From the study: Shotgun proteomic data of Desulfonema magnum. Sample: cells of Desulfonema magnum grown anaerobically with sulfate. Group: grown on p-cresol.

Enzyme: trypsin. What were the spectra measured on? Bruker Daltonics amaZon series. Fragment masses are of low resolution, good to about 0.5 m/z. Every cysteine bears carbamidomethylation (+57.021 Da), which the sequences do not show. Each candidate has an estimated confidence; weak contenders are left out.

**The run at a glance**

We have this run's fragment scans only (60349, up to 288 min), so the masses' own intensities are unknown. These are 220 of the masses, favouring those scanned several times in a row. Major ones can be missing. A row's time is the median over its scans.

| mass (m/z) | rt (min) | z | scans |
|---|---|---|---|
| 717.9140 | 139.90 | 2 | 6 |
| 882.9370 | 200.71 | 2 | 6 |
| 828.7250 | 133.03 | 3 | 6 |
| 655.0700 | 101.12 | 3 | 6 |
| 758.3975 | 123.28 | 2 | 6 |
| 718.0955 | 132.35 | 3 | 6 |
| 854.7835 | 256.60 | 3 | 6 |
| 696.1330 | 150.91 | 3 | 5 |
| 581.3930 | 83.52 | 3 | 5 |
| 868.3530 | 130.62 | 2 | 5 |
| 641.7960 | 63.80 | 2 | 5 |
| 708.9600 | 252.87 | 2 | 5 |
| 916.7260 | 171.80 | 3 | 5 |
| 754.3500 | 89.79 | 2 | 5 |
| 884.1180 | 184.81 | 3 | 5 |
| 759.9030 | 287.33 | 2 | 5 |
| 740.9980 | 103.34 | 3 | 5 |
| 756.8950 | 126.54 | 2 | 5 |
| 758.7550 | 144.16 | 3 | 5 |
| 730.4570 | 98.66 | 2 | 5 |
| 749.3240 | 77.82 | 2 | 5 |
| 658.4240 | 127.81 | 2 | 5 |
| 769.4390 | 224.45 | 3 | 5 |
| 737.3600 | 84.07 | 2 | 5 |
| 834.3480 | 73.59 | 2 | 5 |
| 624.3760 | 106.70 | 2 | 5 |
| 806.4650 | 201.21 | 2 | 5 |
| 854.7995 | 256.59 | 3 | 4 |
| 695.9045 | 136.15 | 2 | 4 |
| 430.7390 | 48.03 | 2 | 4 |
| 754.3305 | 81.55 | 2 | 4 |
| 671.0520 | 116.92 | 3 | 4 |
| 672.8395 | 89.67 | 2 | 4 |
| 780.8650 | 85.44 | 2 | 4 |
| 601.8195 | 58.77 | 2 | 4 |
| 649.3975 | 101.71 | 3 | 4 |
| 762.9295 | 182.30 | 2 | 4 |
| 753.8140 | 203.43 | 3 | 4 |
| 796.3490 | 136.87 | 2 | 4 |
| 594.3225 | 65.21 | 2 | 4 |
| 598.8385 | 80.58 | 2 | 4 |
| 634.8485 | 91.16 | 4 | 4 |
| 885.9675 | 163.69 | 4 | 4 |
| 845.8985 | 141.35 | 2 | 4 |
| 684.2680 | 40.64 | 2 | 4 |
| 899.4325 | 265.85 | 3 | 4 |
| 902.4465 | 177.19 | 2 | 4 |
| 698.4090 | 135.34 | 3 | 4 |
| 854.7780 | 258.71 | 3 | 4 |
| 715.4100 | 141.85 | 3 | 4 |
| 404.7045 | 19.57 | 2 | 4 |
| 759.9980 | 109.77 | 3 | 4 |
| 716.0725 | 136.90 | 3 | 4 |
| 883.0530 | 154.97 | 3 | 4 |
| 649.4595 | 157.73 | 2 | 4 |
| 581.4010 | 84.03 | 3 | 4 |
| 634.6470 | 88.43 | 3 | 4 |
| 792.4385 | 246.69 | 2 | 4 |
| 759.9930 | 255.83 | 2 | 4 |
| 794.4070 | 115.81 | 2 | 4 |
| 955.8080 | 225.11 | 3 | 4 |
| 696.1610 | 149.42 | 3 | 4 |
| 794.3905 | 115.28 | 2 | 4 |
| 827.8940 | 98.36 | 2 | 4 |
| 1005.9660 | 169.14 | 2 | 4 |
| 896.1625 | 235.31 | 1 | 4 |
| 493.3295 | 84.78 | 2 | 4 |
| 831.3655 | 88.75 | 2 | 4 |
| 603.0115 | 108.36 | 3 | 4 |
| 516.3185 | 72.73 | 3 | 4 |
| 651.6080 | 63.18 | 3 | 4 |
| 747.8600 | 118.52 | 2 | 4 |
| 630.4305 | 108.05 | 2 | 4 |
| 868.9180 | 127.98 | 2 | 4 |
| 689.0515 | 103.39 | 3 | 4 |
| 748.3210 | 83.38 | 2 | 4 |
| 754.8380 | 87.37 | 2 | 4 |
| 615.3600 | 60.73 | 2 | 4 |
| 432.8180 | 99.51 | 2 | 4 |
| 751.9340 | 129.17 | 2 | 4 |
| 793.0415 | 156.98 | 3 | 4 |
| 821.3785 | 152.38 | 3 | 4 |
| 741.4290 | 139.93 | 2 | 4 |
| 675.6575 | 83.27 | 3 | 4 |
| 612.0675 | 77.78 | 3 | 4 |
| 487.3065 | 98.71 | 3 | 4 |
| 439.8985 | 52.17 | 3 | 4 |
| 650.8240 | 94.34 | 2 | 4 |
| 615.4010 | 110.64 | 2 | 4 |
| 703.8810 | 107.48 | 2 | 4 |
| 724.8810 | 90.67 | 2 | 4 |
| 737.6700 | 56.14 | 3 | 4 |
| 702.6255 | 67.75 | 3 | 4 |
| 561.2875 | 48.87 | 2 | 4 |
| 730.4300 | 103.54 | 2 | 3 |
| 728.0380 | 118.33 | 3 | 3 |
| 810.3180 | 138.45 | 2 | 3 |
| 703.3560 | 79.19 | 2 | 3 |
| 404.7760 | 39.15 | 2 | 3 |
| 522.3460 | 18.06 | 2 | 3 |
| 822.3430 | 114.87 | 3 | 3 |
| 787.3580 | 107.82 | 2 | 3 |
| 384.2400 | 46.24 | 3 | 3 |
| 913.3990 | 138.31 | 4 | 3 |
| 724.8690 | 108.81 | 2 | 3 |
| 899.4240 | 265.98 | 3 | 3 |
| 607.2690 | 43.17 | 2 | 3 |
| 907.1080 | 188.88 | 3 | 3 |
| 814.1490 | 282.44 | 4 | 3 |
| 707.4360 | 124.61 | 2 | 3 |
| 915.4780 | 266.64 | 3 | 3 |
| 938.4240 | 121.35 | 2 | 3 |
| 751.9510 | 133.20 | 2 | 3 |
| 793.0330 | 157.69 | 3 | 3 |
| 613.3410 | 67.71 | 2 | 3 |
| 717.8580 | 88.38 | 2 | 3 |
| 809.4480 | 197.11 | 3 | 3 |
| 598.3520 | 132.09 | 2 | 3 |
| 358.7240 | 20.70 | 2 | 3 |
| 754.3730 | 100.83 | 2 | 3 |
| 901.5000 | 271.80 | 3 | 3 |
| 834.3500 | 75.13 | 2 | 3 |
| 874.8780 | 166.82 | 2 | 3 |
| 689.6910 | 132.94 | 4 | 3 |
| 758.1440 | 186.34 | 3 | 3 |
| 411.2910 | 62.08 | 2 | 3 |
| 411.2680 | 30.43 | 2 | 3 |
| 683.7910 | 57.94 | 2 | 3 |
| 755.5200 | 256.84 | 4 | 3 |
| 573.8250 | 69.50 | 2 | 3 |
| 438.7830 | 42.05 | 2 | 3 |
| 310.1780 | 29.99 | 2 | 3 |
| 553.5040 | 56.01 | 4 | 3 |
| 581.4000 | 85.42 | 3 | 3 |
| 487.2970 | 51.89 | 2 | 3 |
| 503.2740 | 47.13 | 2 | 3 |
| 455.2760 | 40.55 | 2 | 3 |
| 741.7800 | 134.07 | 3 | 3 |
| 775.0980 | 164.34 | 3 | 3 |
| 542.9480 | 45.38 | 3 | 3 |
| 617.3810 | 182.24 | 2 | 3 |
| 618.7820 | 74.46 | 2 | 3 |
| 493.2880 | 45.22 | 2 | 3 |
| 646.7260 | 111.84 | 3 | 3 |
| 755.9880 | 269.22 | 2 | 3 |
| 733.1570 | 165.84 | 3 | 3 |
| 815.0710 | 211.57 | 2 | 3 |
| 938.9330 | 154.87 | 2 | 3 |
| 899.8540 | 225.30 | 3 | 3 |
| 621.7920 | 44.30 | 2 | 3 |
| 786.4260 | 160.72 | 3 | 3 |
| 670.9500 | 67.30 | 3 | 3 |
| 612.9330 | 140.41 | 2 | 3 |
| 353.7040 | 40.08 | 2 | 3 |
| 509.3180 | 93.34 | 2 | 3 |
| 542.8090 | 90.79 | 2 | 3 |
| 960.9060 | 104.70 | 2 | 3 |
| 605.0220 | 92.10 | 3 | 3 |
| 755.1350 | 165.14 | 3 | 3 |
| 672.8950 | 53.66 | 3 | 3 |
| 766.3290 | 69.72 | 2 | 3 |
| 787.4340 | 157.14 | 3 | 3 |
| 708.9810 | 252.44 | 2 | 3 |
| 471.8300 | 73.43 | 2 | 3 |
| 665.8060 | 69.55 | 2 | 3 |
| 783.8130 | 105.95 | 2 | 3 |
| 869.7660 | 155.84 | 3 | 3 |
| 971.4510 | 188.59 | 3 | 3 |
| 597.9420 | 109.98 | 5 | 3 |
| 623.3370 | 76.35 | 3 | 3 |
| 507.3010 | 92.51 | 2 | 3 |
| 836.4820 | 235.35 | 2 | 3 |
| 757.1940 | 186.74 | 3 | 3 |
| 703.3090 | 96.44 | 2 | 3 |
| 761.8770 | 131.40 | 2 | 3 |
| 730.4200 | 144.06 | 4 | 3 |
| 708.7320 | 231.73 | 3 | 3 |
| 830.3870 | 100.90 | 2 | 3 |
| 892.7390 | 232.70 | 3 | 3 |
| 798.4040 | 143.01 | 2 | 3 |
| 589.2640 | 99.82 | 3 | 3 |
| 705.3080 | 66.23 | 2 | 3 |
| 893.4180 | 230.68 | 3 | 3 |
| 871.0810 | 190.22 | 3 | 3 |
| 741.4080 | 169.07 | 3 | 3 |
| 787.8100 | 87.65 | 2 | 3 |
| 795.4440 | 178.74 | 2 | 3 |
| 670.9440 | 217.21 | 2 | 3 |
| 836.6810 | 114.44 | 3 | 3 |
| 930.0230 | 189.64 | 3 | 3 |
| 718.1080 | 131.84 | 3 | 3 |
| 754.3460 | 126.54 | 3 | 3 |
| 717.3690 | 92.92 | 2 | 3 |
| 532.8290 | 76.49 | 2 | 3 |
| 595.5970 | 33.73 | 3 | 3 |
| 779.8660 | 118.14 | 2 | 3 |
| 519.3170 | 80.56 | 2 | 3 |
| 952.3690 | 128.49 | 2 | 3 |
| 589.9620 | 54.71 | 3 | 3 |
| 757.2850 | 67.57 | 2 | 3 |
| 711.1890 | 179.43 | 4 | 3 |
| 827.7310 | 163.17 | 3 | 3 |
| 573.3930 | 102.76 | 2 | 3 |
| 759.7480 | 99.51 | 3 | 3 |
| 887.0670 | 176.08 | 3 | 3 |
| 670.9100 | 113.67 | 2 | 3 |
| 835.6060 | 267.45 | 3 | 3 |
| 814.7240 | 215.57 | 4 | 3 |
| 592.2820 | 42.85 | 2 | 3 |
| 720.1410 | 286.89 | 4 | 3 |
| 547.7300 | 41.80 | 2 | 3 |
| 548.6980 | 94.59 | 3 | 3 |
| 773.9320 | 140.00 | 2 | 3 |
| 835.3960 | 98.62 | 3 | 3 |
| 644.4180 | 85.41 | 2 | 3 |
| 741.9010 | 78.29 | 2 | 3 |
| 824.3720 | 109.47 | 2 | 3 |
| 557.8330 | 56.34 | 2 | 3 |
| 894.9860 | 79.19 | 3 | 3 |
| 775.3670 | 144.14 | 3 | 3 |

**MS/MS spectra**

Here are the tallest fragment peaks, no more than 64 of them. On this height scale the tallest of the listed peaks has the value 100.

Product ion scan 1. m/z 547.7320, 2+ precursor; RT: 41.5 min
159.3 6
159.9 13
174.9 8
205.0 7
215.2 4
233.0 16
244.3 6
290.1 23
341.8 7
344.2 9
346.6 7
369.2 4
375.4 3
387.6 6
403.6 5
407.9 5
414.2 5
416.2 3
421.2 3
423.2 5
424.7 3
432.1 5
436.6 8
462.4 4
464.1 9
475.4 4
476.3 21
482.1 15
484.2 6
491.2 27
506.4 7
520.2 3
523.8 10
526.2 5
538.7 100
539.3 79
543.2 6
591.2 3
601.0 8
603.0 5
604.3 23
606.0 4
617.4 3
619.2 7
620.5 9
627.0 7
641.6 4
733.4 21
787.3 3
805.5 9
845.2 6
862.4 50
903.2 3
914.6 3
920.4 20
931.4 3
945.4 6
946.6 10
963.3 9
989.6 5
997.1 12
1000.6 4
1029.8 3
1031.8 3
Putative peptide: MTEEQWDR
Assignment confidence: 0.99
Peak labels: 538.7 (precursor-H2O++) | 862.4 (y6) | 491.2 (b4) | 290.1 (y2) | 604.3 (y4) | 733.4 (y5) | 476.3 (y3) | 920.4 (b7) | 233.0 (b2) | 482.1 (y7++) | 805.5 (b6) | 344.2 (b3-H2O) | 963.3 (y7) | 205.0 (a2) | 619.2 (b5) | 159.3 (imm. W) | 945.4 (y7-H2O) | 215.2 (b2-H2O) | 787.3 (b6-H2O)

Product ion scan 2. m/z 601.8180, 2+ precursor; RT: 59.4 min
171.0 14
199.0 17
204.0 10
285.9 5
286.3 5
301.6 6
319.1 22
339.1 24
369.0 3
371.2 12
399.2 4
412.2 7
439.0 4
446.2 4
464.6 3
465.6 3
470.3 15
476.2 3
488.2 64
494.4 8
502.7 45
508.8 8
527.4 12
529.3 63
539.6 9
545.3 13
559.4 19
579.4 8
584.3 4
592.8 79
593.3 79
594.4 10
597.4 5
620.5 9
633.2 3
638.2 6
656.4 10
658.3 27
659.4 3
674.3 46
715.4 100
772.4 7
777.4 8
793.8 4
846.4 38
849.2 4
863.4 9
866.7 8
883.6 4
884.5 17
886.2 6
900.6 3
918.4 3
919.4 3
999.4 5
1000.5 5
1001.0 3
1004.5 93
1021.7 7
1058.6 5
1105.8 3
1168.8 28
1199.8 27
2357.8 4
Putative peptide: VVSAMGEPIDGK
Assignment confidence: 0.99
Peak labels: 715.4 (y7) | 1004.5 (y10) | 592.8 (precursor-H2O++) | 488.2 (b5) | 529.3 (y5) | 674.3 (b7) | 502.7 (y10++) | 846.4 (y8) | 658.3 (y6) | 339.1 (b4-H2O) | 319.1 (y3) | 199.0 (b2) | 884.5 (b9) | 470.3 (b5-H2O) | 545.3 (b6) | 527.4 (b6-H2O) | 204.0 (y2) | 656.4 (b7-H2O) | 999.4 (b10) | 286.3 (b3) | 659.4 (y6 isotope)

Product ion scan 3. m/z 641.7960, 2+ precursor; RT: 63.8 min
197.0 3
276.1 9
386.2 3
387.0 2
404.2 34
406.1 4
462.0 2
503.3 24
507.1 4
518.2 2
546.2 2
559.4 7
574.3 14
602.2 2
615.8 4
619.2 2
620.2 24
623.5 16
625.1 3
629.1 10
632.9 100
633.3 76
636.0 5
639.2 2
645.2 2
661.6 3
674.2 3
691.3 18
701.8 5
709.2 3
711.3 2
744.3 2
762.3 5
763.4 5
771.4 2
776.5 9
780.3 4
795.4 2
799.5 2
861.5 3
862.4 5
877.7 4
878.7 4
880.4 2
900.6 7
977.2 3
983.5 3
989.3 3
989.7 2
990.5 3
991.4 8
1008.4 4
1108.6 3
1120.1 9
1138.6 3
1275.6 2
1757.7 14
Putative peptide: GSFNTMAAVQTR
Assignment confidence: 0.99
Peak labels: 632.9 (precursor-H2O++) | 404.2 (y3) | 620.2 (b6-H2O) | 503.3 (y4) | 691.3 (b7-H2O) | 574.3 (y5) | 776.5 (y7) | 276.1 (y2) | 991.4 (y9) | 762.3 (b8-H2O) | 862.4 (b9-NH3) | 507.1 (b5) | 406.1 (b4) | 780.3 (b8) | 1108.6 (b11) | 386.2 (y3-H2O) | 709.2 (b7) | 1138.6 (y10) | 861.5 (b9-H2O)

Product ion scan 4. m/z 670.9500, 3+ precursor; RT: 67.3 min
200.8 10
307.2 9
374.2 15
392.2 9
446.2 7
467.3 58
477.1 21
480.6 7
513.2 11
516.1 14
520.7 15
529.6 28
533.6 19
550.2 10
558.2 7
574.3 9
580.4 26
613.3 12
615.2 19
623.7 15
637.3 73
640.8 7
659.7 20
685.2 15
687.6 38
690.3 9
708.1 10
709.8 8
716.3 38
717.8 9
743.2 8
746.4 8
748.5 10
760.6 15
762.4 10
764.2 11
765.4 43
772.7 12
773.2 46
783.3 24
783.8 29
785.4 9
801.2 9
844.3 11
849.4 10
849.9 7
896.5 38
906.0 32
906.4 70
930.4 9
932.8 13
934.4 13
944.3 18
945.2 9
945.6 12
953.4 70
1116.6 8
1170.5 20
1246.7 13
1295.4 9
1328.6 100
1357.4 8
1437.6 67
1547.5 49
Putative peptide: AENMKPCNIGMQGICCK
Assignment confidence: 0.99
Peak labels: 637.3 (y5) | 953.4 (y8) | 1437.6 (y12) | 467.3 (y3) | 773.2 (b14++) | 765.4 (y6) | 687.6 (b12++) | 716.3 (b13++) | 896.5 (y7) | 906.0 (y15++) | 783.8 (y13++) | 580.4 (y4) | 477.1 (y8++) | 533.6 (y9++) | 623.7 (b11++) | 932.8 (b16++) | 574.3 (b5) | 307.2 (y2) | 558.2 (b10++) | 446.2 (b4)

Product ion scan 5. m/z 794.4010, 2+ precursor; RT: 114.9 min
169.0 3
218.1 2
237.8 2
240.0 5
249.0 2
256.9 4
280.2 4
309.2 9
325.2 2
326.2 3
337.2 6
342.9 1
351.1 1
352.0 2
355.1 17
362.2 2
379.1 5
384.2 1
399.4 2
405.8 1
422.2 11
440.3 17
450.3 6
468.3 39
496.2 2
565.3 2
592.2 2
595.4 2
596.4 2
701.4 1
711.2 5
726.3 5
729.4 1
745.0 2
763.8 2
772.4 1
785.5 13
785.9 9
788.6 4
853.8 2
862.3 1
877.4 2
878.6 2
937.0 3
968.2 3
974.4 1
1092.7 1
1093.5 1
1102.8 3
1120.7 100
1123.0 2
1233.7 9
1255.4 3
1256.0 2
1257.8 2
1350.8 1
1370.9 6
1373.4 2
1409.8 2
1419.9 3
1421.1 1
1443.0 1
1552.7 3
Putative peptide: PAADLPPSLMVYDAK
Assignment confidence: 0.99
Peak labels: 1120.7 (y10) | 468.3 (b5) | 355.1 (b4) | 440.3 (a5) | 785.5 (precursor-H2O++) | 1233.7 (y11) | 1370.9 (b13) | 337.2 (b4-H2O) | 450.3 (b5-H2O) | 726.3 (y6) | 240.0 (b3) | 1419.9 (y13) | 1255.4 (b12) | 169.0 (b2) | 565.3 (b6) | 496.2 (y4)

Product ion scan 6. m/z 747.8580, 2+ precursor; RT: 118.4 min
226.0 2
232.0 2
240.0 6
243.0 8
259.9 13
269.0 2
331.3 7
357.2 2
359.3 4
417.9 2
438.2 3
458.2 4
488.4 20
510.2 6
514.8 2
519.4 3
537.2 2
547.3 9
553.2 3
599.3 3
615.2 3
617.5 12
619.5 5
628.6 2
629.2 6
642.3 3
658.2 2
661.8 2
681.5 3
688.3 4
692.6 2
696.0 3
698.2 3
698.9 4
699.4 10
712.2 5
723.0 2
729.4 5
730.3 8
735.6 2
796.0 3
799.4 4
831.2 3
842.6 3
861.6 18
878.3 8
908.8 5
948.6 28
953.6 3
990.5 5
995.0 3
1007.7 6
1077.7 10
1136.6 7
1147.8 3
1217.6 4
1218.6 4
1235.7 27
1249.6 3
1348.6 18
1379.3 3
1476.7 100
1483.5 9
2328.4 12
Putative peptide: VCASESLMEEVLK
Assignment confidence: 0.99
Peak labels: 948.6 (y8) | 1235.7 (y11) | 488.4 (y4) | 861.6 (y7) | 1348.6 (b12) | 617.5 (y5) | 1077.7 (y9) | 547.3 (b5) | 730.3 (y6-H2O or b7-NH3) | 1136.6 (b10) | 331.3 (b3) | 1007.7 (b9) | 729.4 (b7-H2O) | 990.5 (b9-NH3) | 359.3 (y3) | 519.4 (a5)

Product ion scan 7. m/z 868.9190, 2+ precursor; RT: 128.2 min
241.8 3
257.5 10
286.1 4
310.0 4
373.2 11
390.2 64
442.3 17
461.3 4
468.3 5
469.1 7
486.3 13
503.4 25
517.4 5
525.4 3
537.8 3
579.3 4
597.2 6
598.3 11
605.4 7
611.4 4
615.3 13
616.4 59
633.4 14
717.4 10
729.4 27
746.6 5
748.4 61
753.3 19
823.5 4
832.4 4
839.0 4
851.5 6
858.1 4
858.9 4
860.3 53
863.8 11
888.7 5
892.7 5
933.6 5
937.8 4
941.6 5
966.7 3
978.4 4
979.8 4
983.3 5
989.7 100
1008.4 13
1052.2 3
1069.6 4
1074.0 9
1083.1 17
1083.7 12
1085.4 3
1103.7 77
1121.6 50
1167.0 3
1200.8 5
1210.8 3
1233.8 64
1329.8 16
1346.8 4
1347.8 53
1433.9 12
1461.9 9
Putative peptide: MTASLEDPYILINEK
Assignment confidence: 0.99
Peak labels: 989.7 (y8) | 1103.7 (b10-H2O) | 390.2 (y3) | 1233.8 (y10) | 748.4 (b7) | 616.4 (y5) | 860.3 (precursor-H2O++) | 1347.8 (b12) | 1121.6 (b10) | 729.4 (y6) | 503.4 (y4) | 753.3 (y13++) | 1329.8 (b12-H2O or y11-NH3) | 633.4 (b6) | 486.3 (b5-H2O or y4-NH3) | 615.3 (b6-H2O) | 1008.4 (b9) | 1433.9 (y12) | 373.2 (b4-H2O or y3-NH3) | 598.3 (y5-H2O) | 717.4 (y12++) | 1461.9 (b13) | 605.4 (a6) | 892.7 (y7) | 286.1 (b3-H2O) | 1346.8 (y11)

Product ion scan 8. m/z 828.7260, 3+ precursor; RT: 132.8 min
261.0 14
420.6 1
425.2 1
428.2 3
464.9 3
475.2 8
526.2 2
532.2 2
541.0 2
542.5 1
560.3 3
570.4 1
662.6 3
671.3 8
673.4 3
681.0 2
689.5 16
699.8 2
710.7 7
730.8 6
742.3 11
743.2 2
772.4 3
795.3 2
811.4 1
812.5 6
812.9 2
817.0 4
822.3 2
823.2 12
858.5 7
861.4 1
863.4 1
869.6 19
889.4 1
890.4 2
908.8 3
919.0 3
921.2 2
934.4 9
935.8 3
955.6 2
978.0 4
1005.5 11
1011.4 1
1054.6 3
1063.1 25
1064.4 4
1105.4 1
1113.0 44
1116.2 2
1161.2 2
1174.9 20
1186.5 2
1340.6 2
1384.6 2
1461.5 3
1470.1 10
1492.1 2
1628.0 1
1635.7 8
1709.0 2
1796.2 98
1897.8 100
Putative peptide: LFVDITGDYDQDEDKLSIGNVK
Assignment confidence: 0.99
Peak labels: 1796.2 (y16) | 1113.0 (y20++) | 1063.1 (y19++ or b19++) | 689.5 (b6) | 261.0 (b2) | 823.2 (precursor-H2O+++) | 742.3 (y20+++) | 1005.5 (y18++) | 934.4 (b16++) | 671.3 (b6-H2O) | 475.2 (b4) | 858.5 (y8) | 812.5 (y14++) | 978.0 (b17++) | 673.4 (y12++) | 560.3 (a5) | 1186.5 (y21++)

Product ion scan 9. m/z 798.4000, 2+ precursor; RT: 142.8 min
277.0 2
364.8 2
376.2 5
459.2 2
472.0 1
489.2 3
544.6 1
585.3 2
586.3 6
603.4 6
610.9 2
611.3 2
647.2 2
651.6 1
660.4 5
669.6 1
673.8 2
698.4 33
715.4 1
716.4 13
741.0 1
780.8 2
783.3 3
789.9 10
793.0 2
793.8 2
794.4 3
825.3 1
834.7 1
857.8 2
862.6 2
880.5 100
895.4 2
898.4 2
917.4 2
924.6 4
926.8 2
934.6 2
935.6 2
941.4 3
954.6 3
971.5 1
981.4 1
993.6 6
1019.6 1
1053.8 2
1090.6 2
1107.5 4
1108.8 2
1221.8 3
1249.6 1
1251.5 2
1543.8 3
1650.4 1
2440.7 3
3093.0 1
Putative peptide: EFVINLPGTDFTDK
Assignment confidence: 0.99
Peak labels: 880.5 (y8) | 698.4 (b6-H2O) | 716.4 (b6) | 993.6 (y9) | 586.3 (b5-NH3) | 603.4 (b5) | 660.4 (y12++) | 376.2 (b3) | 1107.5 (y10) | 954.6 (b9-NH3) | 489.2 (b4) | 783.3 (y7) | 1090.6 (y10-NH3) | 277.0 (b2) | 585.3 (b5-H2O) | 971.5 (b9)

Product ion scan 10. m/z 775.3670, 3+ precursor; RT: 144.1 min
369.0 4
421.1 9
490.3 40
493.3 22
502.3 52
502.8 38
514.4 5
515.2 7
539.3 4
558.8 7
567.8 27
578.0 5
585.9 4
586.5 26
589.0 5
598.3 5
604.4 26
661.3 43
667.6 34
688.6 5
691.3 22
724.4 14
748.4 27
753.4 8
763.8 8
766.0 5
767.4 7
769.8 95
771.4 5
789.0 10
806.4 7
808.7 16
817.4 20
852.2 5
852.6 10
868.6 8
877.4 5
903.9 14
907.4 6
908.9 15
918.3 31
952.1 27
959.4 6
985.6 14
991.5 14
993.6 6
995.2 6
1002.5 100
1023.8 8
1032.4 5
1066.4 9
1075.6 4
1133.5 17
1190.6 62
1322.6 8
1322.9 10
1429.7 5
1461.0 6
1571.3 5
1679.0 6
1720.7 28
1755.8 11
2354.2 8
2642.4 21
Putative peptide: FLCPCAGAISLMPGTGSNPAFR
Assignment confidence: 0.99
Peak labels: 769.8 (precursor-H2O+++) | 1190.6 (b11) | 502.3 (y10++) | 661.3 (b12++) | 490.3 (y4) | 667.6 (y13++) | 918.3 (b18++) | 1720.7 (b17) | 567.8 (y11++) | 748.4 (y7) | 586.5 (y5-H2O or b11-H2O++) | 604.4 (y5) | 691.3 (y6) | 817.4 (b16++) | 808.7 (b16-H2O++) | 908.9 (b18-H2O++) | 903.9 (y18++) | 985.6 (y10-H2O) | 724.4 (y14++) | 789.0 (b15++) | 1066.4 (b21-H2O++) | 421.1 (b3) | 558.8 (y11-H2O++) | 806.4 (b7) | 1429.7 (y14-H2O) | 1032.4 (y20++) | 877.4 (b8) | 1075.6 (b21++) | 539.3 (b10++)

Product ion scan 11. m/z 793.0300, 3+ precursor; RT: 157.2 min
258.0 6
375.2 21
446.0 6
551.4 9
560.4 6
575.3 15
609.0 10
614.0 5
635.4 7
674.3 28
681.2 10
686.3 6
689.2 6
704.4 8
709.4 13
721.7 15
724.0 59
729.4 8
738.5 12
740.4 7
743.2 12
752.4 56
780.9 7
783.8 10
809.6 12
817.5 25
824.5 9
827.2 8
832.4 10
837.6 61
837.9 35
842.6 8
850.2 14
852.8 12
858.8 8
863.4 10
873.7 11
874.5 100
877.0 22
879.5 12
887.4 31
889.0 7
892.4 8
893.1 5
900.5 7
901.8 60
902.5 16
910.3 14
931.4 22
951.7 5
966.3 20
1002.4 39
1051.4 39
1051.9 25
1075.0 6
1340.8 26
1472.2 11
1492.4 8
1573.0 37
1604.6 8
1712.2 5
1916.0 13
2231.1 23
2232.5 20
Putative peptide: HDDIPEQAFYMVGGIEEAVEK
Assignment confidence: 0.99
Peak labels: 874.5 (y8) | 837.6 (b15++) | 901.8 (b16++) | 724.0 (b12++) | 752.4 (b13++) | 1051.4 (b19++) | 1002.4 (b18++) | 674.3 (b11++) | 817.5 (y7) | 2231.1 (b20) | 931.4 (y9) | 375.2 (y3) | 966.3 (b17++) | 575.3 (y5) | 743.2 (b13-H2O++) | 609.0 (b10++) | 704.4 (y6) | 827.2 (y15-H2O++) | 780.9 (b14++) | 900.5 (y16++) | 258.0 (y2-H2O) | 560.4 (b5-H2O) | 689.2 (b6-H2O) | 686.3 (y6-H2O) | 893.1 (b16-H2O++)

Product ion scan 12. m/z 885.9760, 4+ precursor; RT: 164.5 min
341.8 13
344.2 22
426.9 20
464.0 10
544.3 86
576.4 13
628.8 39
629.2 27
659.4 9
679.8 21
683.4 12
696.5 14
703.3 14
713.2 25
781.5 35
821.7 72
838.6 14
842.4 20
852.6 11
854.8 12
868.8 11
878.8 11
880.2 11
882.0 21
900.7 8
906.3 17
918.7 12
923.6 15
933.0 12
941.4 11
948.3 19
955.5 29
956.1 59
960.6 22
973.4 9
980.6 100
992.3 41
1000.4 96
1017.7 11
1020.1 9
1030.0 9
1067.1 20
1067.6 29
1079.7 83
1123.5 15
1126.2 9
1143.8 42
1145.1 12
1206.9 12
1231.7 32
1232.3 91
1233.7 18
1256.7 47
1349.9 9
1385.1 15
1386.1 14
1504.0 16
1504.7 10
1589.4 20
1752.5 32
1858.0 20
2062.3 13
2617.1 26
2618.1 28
Putative peptide: RADILIVAAGVPDLVKPEWIKPGACVIDVGVNR
Assignment confidence: 0.90
Peak labels: 980.6 (b10) | 1000.4 (b28+++) | 544.3 (y5) | 1079.7 (b11) | 821.7 (y22+++) | 1256.7 (y12) | 628.8 (y12++) | 781.5 (b7) | 1231.7 (y22++) | 955.5 (y17++) | 713.2 (y19+++) | 426.9 (b8++) | 1858.0 (b18) | 1067.1 (y30+++) | 842.4 (y15++) | 1504.0 (b15) | 1385.1 (b26++) | 923.6 (b9) | 703.3 (b14++) | 341.8 (b6++) | 854.8 (y23+++) | 852.6 (b8) | 659.4 (y6)

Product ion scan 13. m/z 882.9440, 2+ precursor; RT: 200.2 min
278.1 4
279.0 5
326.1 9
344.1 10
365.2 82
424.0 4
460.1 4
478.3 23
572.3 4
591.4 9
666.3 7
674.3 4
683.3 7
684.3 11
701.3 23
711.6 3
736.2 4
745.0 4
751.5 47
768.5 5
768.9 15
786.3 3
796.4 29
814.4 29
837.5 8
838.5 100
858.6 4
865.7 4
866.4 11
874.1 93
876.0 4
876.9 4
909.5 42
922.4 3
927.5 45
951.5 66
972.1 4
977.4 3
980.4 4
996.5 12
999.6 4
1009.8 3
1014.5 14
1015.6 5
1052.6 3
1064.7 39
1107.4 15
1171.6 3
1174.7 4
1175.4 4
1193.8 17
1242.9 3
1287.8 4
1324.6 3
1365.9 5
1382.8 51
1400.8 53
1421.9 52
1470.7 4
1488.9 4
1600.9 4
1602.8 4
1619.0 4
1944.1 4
Putative peptide: AGTNPMEIISCLLSMK
Assignment confidence: 0.99
Peak labels: 838.5 (y7) | 874.1 (precursor-H2O++) | 365.2 (y3) | 951.5 (y8) | 1400.8 (b13) | 1421.9 (y12) | 1382.8 (b13-H2O) | 751.5 (y6) | 927.5 (b9) | 909.5 (b9-H2O) | 1064.7 (y9) | 814.4 (b8) | 796.4 (b8-H2O) | 701.3 (b7) | 478.3 (y4) | 1193.8 (y10) | 768.9 (y13++) | 1014.5 (b10) | 996.5 (b10-H2O) | 684.3 (b7-NH3) | 344.1 (b4) | 591.4 (y5) | 326.1 (b4-H2O) | 683.3 (b7-H2O) | 1015.6 (b10 isotope) | 572.3 (b6) | 1600.9 (b15-H2O) | 1287.8 (b12) | 278.1 (y2) | 1470.7 (b14-NH3) | 1174.7 (b11) | 1324.6 (y11) | 711.6 (y12++)

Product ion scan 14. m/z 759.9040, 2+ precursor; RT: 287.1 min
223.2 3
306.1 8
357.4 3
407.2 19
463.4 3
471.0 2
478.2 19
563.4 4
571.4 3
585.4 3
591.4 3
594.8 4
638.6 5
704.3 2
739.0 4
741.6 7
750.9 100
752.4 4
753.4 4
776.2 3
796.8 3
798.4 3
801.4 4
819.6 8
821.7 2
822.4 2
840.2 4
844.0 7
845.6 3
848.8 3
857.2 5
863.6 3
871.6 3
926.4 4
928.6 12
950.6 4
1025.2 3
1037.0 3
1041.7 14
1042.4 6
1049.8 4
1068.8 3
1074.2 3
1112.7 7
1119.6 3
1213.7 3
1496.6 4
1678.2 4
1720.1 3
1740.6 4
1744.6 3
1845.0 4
Putative peptide: NLEIVMDLLATMR
Assignment confidence: 0.99
Peak labels: 750.9 (precursor-H2O++) | 478.2 (y4) | 407.2 (y3) | 1041.7 (b9) | 928.6 (b8) | 306.1 (y2) | 819.6 (y7) | 1112.7 (b10) | 950.6 (y8) | 1049.8 (y9) | 357.4 (b3) | 1213.7 (b11) | 591.4 (y5) | 798.4 (b7-NH3)

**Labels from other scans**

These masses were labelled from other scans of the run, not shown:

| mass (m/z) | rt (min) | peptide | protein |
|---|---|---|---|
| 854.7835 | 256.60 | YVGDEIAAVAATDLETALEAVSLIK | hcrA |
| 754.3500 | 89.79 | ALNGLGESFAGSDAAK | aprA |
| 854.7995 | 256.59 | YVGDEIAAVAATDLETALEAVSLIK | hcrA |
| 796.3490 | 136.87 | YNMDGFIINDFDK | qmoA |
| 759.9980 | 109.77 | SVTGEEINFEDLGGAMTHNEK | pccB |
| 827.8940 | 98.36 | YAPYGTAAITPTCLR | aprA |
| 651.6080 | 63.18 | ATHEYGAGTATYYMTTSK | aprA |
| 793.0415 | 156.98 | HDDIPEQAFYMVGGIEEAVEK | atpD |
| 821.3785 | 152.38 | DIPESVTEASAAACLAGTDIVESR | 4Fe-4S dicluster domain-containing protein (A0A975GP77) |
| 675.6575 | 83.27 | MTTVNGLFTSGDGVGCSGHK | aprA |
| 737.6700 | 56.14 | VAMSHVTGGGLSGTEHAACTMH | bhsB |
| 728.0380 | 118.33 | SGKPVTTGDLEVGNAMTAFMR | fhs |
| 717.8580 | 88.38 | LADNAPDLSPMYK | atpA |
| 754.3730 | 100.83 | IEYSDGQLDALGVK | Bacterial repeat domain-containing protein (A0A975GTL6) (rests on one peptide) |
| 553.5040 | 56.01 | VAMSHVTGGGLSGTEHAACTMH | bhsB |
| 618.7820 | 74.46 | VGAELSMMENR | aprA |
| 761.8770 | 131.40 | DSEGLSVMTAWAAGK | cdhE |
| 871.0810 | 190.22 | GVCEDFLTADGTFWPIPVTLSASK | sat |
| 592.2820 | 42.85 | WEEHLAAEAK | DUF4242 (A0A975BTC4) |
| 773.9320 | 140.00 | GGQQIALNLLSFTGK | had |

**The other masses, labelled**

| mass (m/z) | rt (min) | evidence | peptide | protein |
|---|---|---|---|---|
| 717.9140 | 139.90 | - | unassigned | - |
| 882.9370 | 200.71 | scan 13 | AGTNPMEIISCLLSMK | hcrA |
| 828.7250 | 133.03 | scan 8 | LFVDITGDYDQDEDKLSIGNVK | Cadherin domain-containing protein, DUF4347 (A0A975BLU0) |
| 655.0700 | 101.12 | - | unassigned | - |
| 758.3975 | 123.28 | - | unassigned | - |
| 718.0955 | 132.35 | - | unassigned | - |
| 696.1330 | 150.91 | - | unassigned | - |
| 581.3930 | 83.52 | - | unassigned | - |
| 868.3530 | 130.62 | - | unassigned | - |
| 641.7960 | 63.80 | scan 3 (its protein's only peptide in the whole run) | GSFNTMAAVQTR | Uncharacterized protein (A0A975BNW1) (rests on one peptide) |
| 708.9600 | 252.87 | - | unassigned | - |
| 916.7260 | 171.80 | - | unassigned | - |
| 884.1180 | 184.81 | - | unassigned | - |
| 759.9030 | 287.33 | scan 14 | NLEIVMDLLATMR | aprA |
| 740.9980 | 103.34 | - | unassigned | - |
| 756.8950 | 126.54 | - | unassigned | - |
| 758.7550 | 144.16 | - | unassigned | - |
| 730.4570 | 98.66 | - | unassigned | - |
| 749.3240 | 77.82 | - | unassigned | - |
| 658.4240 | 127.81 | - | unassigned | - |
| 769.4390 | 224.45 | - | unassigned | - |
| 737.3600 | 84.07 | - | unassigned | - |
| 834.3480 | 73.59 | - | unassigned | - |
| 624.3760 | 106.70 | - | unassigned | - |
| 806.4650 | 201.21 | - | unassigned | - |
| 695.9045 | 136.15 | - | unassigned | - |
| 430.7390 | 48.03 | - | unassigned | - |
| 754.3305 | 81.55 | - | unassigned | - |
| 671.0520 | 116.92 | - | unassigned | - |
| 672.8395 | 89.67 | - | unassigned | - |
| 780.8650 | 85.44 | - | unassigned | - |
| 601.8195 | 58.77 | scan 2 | VVSAMGEPIDGK | atpA |
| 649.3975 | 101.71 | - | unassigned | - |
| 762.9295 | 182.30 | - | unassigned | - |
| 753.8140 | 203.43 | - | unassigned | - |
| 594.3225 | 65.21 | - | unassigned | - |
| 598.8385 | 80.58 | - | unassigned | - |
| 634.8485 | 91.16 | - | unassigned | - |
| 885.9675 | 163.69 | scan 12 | RADILIVAAGVPDLVKPEWIKPGACVIDVGVNR | folD |
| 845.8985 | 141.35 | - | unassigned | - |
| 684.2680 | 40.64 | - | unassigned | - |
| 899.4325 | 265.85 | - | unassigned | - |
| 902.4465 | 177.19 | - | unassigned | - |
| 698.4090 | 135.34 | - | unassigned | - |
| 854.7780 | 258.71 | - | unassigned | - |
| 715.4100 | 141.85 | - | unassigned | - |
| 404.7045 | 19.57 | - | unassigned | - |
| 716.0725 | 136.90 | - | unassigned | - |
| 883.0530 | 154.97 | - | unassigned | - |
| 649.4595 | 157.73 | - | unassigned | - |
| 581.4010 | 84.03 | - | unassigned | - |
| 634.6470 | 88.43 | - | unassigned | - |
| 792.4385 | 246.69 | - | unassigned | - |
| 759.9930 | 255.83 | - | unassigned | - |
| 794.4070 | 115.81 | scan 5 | PAADLPPSLMVYDAK | hcrB |
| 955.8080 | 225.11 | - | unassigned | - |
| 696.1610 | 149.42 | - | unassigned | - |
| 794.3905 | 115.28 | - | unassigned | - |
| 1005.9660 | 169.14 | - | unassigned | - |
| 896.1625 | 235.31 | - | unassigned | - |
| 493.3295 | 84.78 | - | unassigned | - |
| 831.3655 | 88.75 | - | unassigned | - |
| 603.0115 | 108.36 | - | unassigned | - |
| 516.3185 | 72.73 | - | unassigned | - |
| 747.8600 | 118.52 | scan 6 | VCASESLMEEVLK | crt |
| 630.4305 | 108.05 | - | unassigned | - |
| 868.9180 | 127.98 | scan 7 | MTASLEDPYILINEK | groL |
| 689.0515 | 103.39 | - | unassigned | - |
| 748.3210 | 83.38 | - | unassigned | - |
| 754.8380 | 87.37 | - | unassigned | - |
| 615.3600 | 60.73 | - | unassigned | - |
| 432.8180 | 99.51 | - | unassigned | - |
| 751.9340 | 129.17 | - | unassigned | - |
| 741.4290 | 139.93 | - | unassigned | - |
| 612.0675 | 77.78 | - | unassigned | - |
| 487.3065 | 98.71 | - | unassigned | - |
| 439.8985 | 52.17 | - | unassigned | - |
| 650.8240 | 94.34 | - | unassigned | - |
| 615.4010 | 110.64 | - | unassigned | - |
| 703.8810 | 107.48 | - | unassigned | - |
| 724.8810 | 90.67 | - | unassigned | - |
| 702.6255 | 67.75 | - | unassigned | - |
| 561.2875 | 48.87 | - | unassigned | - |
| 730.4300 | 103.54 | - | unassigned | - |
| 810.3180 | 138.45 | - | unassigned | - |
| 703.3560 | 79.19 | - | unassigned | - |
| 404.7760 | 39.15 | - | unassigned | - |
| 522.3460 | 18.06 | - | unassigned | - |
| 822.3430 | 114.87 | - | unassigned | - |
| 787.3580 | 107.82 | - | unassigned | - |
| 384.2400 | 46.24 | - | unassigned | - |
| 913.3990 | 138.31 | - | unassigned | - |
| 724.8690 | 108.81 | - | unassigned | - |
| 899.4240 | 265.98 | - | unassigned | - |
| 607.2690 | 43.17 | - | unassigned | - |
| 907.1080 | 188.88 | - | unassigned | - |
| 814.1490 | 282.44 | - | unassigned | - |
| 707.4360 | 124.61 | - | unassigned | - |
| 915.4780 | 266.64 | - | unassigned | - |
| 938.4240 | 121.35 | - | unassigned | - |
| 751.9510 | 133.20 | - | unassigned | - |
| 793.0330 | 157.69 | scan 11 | HDDIPEQAFYMVGGIEEAVEK | atpD |
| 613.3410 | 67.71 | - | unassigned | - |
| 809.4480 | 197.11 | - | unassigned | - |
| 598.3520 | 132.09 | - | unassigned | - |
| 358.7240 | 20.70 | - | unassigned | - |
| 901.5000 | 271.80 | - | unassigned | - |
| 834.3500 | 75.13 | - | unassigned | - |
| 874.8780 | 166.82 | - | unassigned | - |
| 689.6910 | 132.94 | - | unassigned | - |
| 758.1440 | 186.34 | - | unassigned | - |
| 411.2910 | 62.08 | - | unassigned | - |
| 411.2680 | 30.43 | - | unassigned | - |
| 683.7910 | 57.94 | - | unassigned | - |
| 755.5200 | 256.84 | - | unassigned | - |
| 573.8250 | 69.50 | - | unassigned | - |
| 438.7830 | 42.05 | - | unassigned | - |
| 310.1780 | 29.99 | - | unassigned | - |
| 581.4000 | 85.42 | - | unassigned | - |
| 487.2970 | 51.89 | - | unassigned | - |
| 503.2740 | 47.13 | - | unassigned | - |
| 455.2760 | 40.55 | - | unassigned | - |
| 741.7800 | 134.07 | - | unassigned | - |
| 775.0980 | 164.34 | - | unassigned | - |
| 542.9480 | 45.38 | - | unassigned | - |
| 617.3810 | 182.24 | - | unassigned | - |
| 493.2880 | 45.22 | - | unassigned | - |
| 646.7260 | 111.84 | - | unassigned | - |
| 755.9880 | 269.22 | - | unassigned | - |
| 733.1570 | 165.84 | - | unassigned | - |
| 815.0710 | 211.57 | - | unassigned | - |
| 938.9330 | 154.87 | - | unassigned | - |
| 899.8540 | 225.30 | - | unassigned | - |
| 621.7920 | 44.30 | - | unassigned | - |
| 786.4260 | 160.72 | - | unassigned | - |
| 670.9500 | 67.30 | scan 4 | AENMKPCNIGMQGICCK | cdhA1 |
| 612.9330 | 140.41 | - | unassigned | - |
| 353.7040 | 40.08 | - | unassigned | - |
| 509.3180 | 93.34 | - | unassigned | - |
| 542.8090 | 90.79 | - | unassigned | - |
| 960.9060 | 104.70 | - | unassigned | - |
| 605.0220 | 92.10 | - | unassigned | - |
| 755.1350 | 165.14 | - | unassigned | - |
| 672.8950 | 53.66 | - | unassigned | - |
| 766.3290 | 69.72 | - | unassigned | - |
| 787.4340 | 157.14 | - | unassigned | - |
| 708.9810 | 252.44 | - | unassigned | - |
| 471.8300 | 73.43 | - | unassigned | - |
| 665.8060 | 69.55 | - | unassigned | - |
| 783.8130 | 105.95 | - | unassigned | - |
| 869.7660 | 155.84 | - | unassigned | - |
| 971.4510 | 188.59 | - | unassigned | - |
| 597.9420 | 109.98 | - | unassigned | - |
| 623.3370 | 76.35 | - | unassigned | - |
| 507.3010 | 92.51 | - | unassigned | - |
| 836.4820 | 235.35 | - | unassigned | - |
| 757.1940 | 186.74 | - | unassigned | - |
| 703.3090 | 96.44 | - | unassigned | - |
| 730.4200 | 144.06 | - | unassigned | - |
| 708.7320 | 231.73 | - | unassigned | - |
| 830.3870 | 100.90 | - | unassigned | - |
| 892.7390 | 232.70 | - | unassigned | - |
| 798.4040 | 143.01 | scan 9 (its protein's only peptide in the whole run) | EFVINLPGTDFTDK | FMN-binding protein (A0A975GQ59) (rests on one peptide) |
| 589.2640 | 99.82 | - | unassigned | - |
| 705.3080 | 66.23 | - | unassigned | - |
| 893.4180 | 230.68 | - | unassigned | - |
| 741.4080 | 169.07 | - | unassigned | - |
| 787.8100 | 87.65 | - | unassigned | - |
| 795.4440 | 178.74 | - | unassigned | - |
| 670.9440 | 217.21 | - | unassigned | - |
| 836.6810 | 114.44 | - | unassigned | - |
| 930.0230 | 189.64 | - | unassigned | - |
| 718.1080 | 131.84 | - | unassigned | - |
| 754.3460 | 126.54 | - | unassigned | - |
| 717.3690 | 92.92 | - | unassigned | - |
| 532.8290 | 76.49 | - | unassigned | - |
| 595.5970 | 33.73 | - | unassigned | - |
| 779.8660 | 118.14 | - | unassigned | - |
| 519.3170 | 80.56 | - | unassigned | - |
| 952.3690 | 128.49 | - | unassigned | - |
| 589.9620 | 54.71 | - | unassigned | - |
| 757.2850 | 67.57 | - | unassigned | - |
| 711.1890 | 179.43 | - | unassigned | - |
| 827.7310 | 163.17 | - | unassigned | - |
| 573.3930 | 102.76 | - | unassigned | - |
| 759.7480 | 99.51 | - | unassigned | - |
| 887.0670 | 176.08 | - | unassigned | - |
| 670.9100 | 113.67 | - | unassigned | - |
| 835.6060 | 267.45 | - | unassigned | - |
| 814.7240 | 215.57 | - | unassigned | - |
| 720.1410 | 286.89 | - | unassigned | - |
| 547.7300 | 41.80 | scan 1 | MTEEQWDR | Beta-ketoacyl-ACP reductase (A0A975BQT5) |
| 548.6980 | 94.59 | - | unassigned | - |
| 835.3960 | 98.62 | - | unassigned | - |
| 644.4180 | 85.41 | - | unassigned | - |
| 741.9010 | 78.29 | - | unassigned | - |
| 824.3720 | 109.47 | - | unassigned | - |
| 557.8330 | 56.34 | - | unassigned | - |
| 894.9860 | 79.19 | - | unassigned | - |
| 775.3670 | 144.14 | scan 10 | FLCPCAGAISLMPGTGSNPAFR | fhs |

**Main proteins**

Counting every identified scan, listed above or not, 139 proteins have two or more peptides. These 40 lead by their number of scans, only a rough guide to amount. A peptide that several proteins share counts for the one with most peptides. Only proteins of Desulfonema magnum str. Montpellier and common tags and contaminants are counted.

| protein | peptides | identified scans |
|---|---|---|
| Adenylylsulfate reductase, subunit alpha (aprA, A0A975BU68) | 21 | 116 |
| Adenylate kinase (adk, A0A975BKU8) | 3 | 59 |
| Chaperonin GroEL (groL, A0A975BVW0) | 19 | 44 |
| Formate-tetrahydrofolate ligase (fhs, A0A975BTN9) | 16 | 42 |
| 4-hydroxybenzoyl-CoA reductase, alpha subunit (hcrA, A0A975BW57) | 15 | 41 |
| ATP synthase subunit beta (atpD, A0A975BXK7) | 12 | 36 |
| Sulfite reductase, dissimilatory-type, subunit alpha (dsrA, A0A975GRQ8) | 14 | 35 |
| ATP synthase subunit alpha (atpA, A0A975BXY0) | 15 | 32 |
| Adenylylsulfate reductase, subunit beta (aprB, A0A975BTT8) | 6 | 31 |
| Bifunctional protein FolD (folD, A0A975GM66) | 11 | 26 |
| 6-oxocyclohex-1-ene-1-carbonyl-CoA hydratase (oah, A0A975BRH0) | 8 | 25 |
| Hydroxybenzylsuccinate synthase, alpha subunit (hbsA, A0A975GTD9) | 14 | 24 |
| Oxidoreductase domain-containing protein (dnm_073740, A0A975BTD4) | 9 | 23 |
| Sulfite reductase, dissimilatory-type, subunit beta (dsrB, A0A975GSN7) | 5 | 23 |
| Glutamate synthase (NADPH), homotetrameric (dnm_073720, A0A975BU42) | 12 | 21 |
| E-phenylitaconyl-CoA hydratase (bhsH, A0A975BXA7) | 10 | 21 |
| sulfate adenylyltransferase (sat, A0A975BU56) | 11 | 20 |
| 2-[hydroxy(Phenyl)methyl]-succinyl-CoA DH, subunit C (bhsC, A0A975BW92) | 10 | 20 |
| Hydroxybenzylsuccinyl-CoA dehydrogenase (bhsG, A0A975BWE0) | 9 | 20 |
| Quinone interacting membrane bound oxidoreductase, subunit B (qmoB, A0A975BTP3) | 11 | 18 |
| Cadherin domain-containing protein, DUF4347 (dnm_038860, A0A975BLU0) | 10 | 18 |
| Carbon monoxide dehydrogenase (cdhA1, A0A975BHE3) | 9 | 17 |
| CO-methylating acetyl-CoA synthase (cdhC, A0A975BGZ4) | 11 | 16 |
| alcohol dehydrogenase (had, A0A975GQ62) | 7 | 14 |
| 2-[hydroxy(Phenyl)methyl]-succinyl-CoA DH, subunit D (bhsD, A0A975BW47) | 7 | 14 |
| Glutaconyl-CoA decarboxylase, subunit alpha (gcdA, A0A975BV09) | 8 | 13 |
| Electron transfer flavoprotein (dnm_006980, A0A975BGC6) | 6 | 13 |
| Pyruvate carboxylase subunit B, PycB-like (dnm_059070, A0A975GQF6) | 9 | 12 |
| 4-hydroxybenzoyl-CoA reductase, beta subunit (hcrB, A0A975BX01) | 8 | 12 |
| CBS domain-containing protein (dnm_014110, A0A975BH42) | 6 | 12 |
| Enolase (eno, A0A975GL54) | 7 | 11 |
| Hydroxybenzylsuccinyl-CoA thiolase, subunit B (bhsB, A0A975BX03) | 6 | 11 |
| Glyoxalase domain-containing protein (dnm_089880, A0A975GT98) | 6 | 11 |
| 4-hydroxybenzoyl-CoA reductase, gamma subunit (hcrC, A0A975BW89) | 5 | 11 |
| 4Fe-4S dicluster domain-containing protein (dnm_036620, A0A975GP77) | 7 | 10 |
| enoyl-CoA hydratase (dnm_055620, A0A975BPW0) | 7 | 10 |
| Quinone interacting membrane bound oxidoreductase, subunit A (qmoA, A0A975BUM0) | 7 | 10 |
| Rubrerythrin (rbr2, A0A975BWH1) | 4 | 10 |
| Acyl-CoA dehydrogenase (acdA1, A0A975GL43) | 7 | 9 |
| Beta-ketoacyl-ACP reductase (dnm_055550, A0A975BQT5) | 6 | 9 |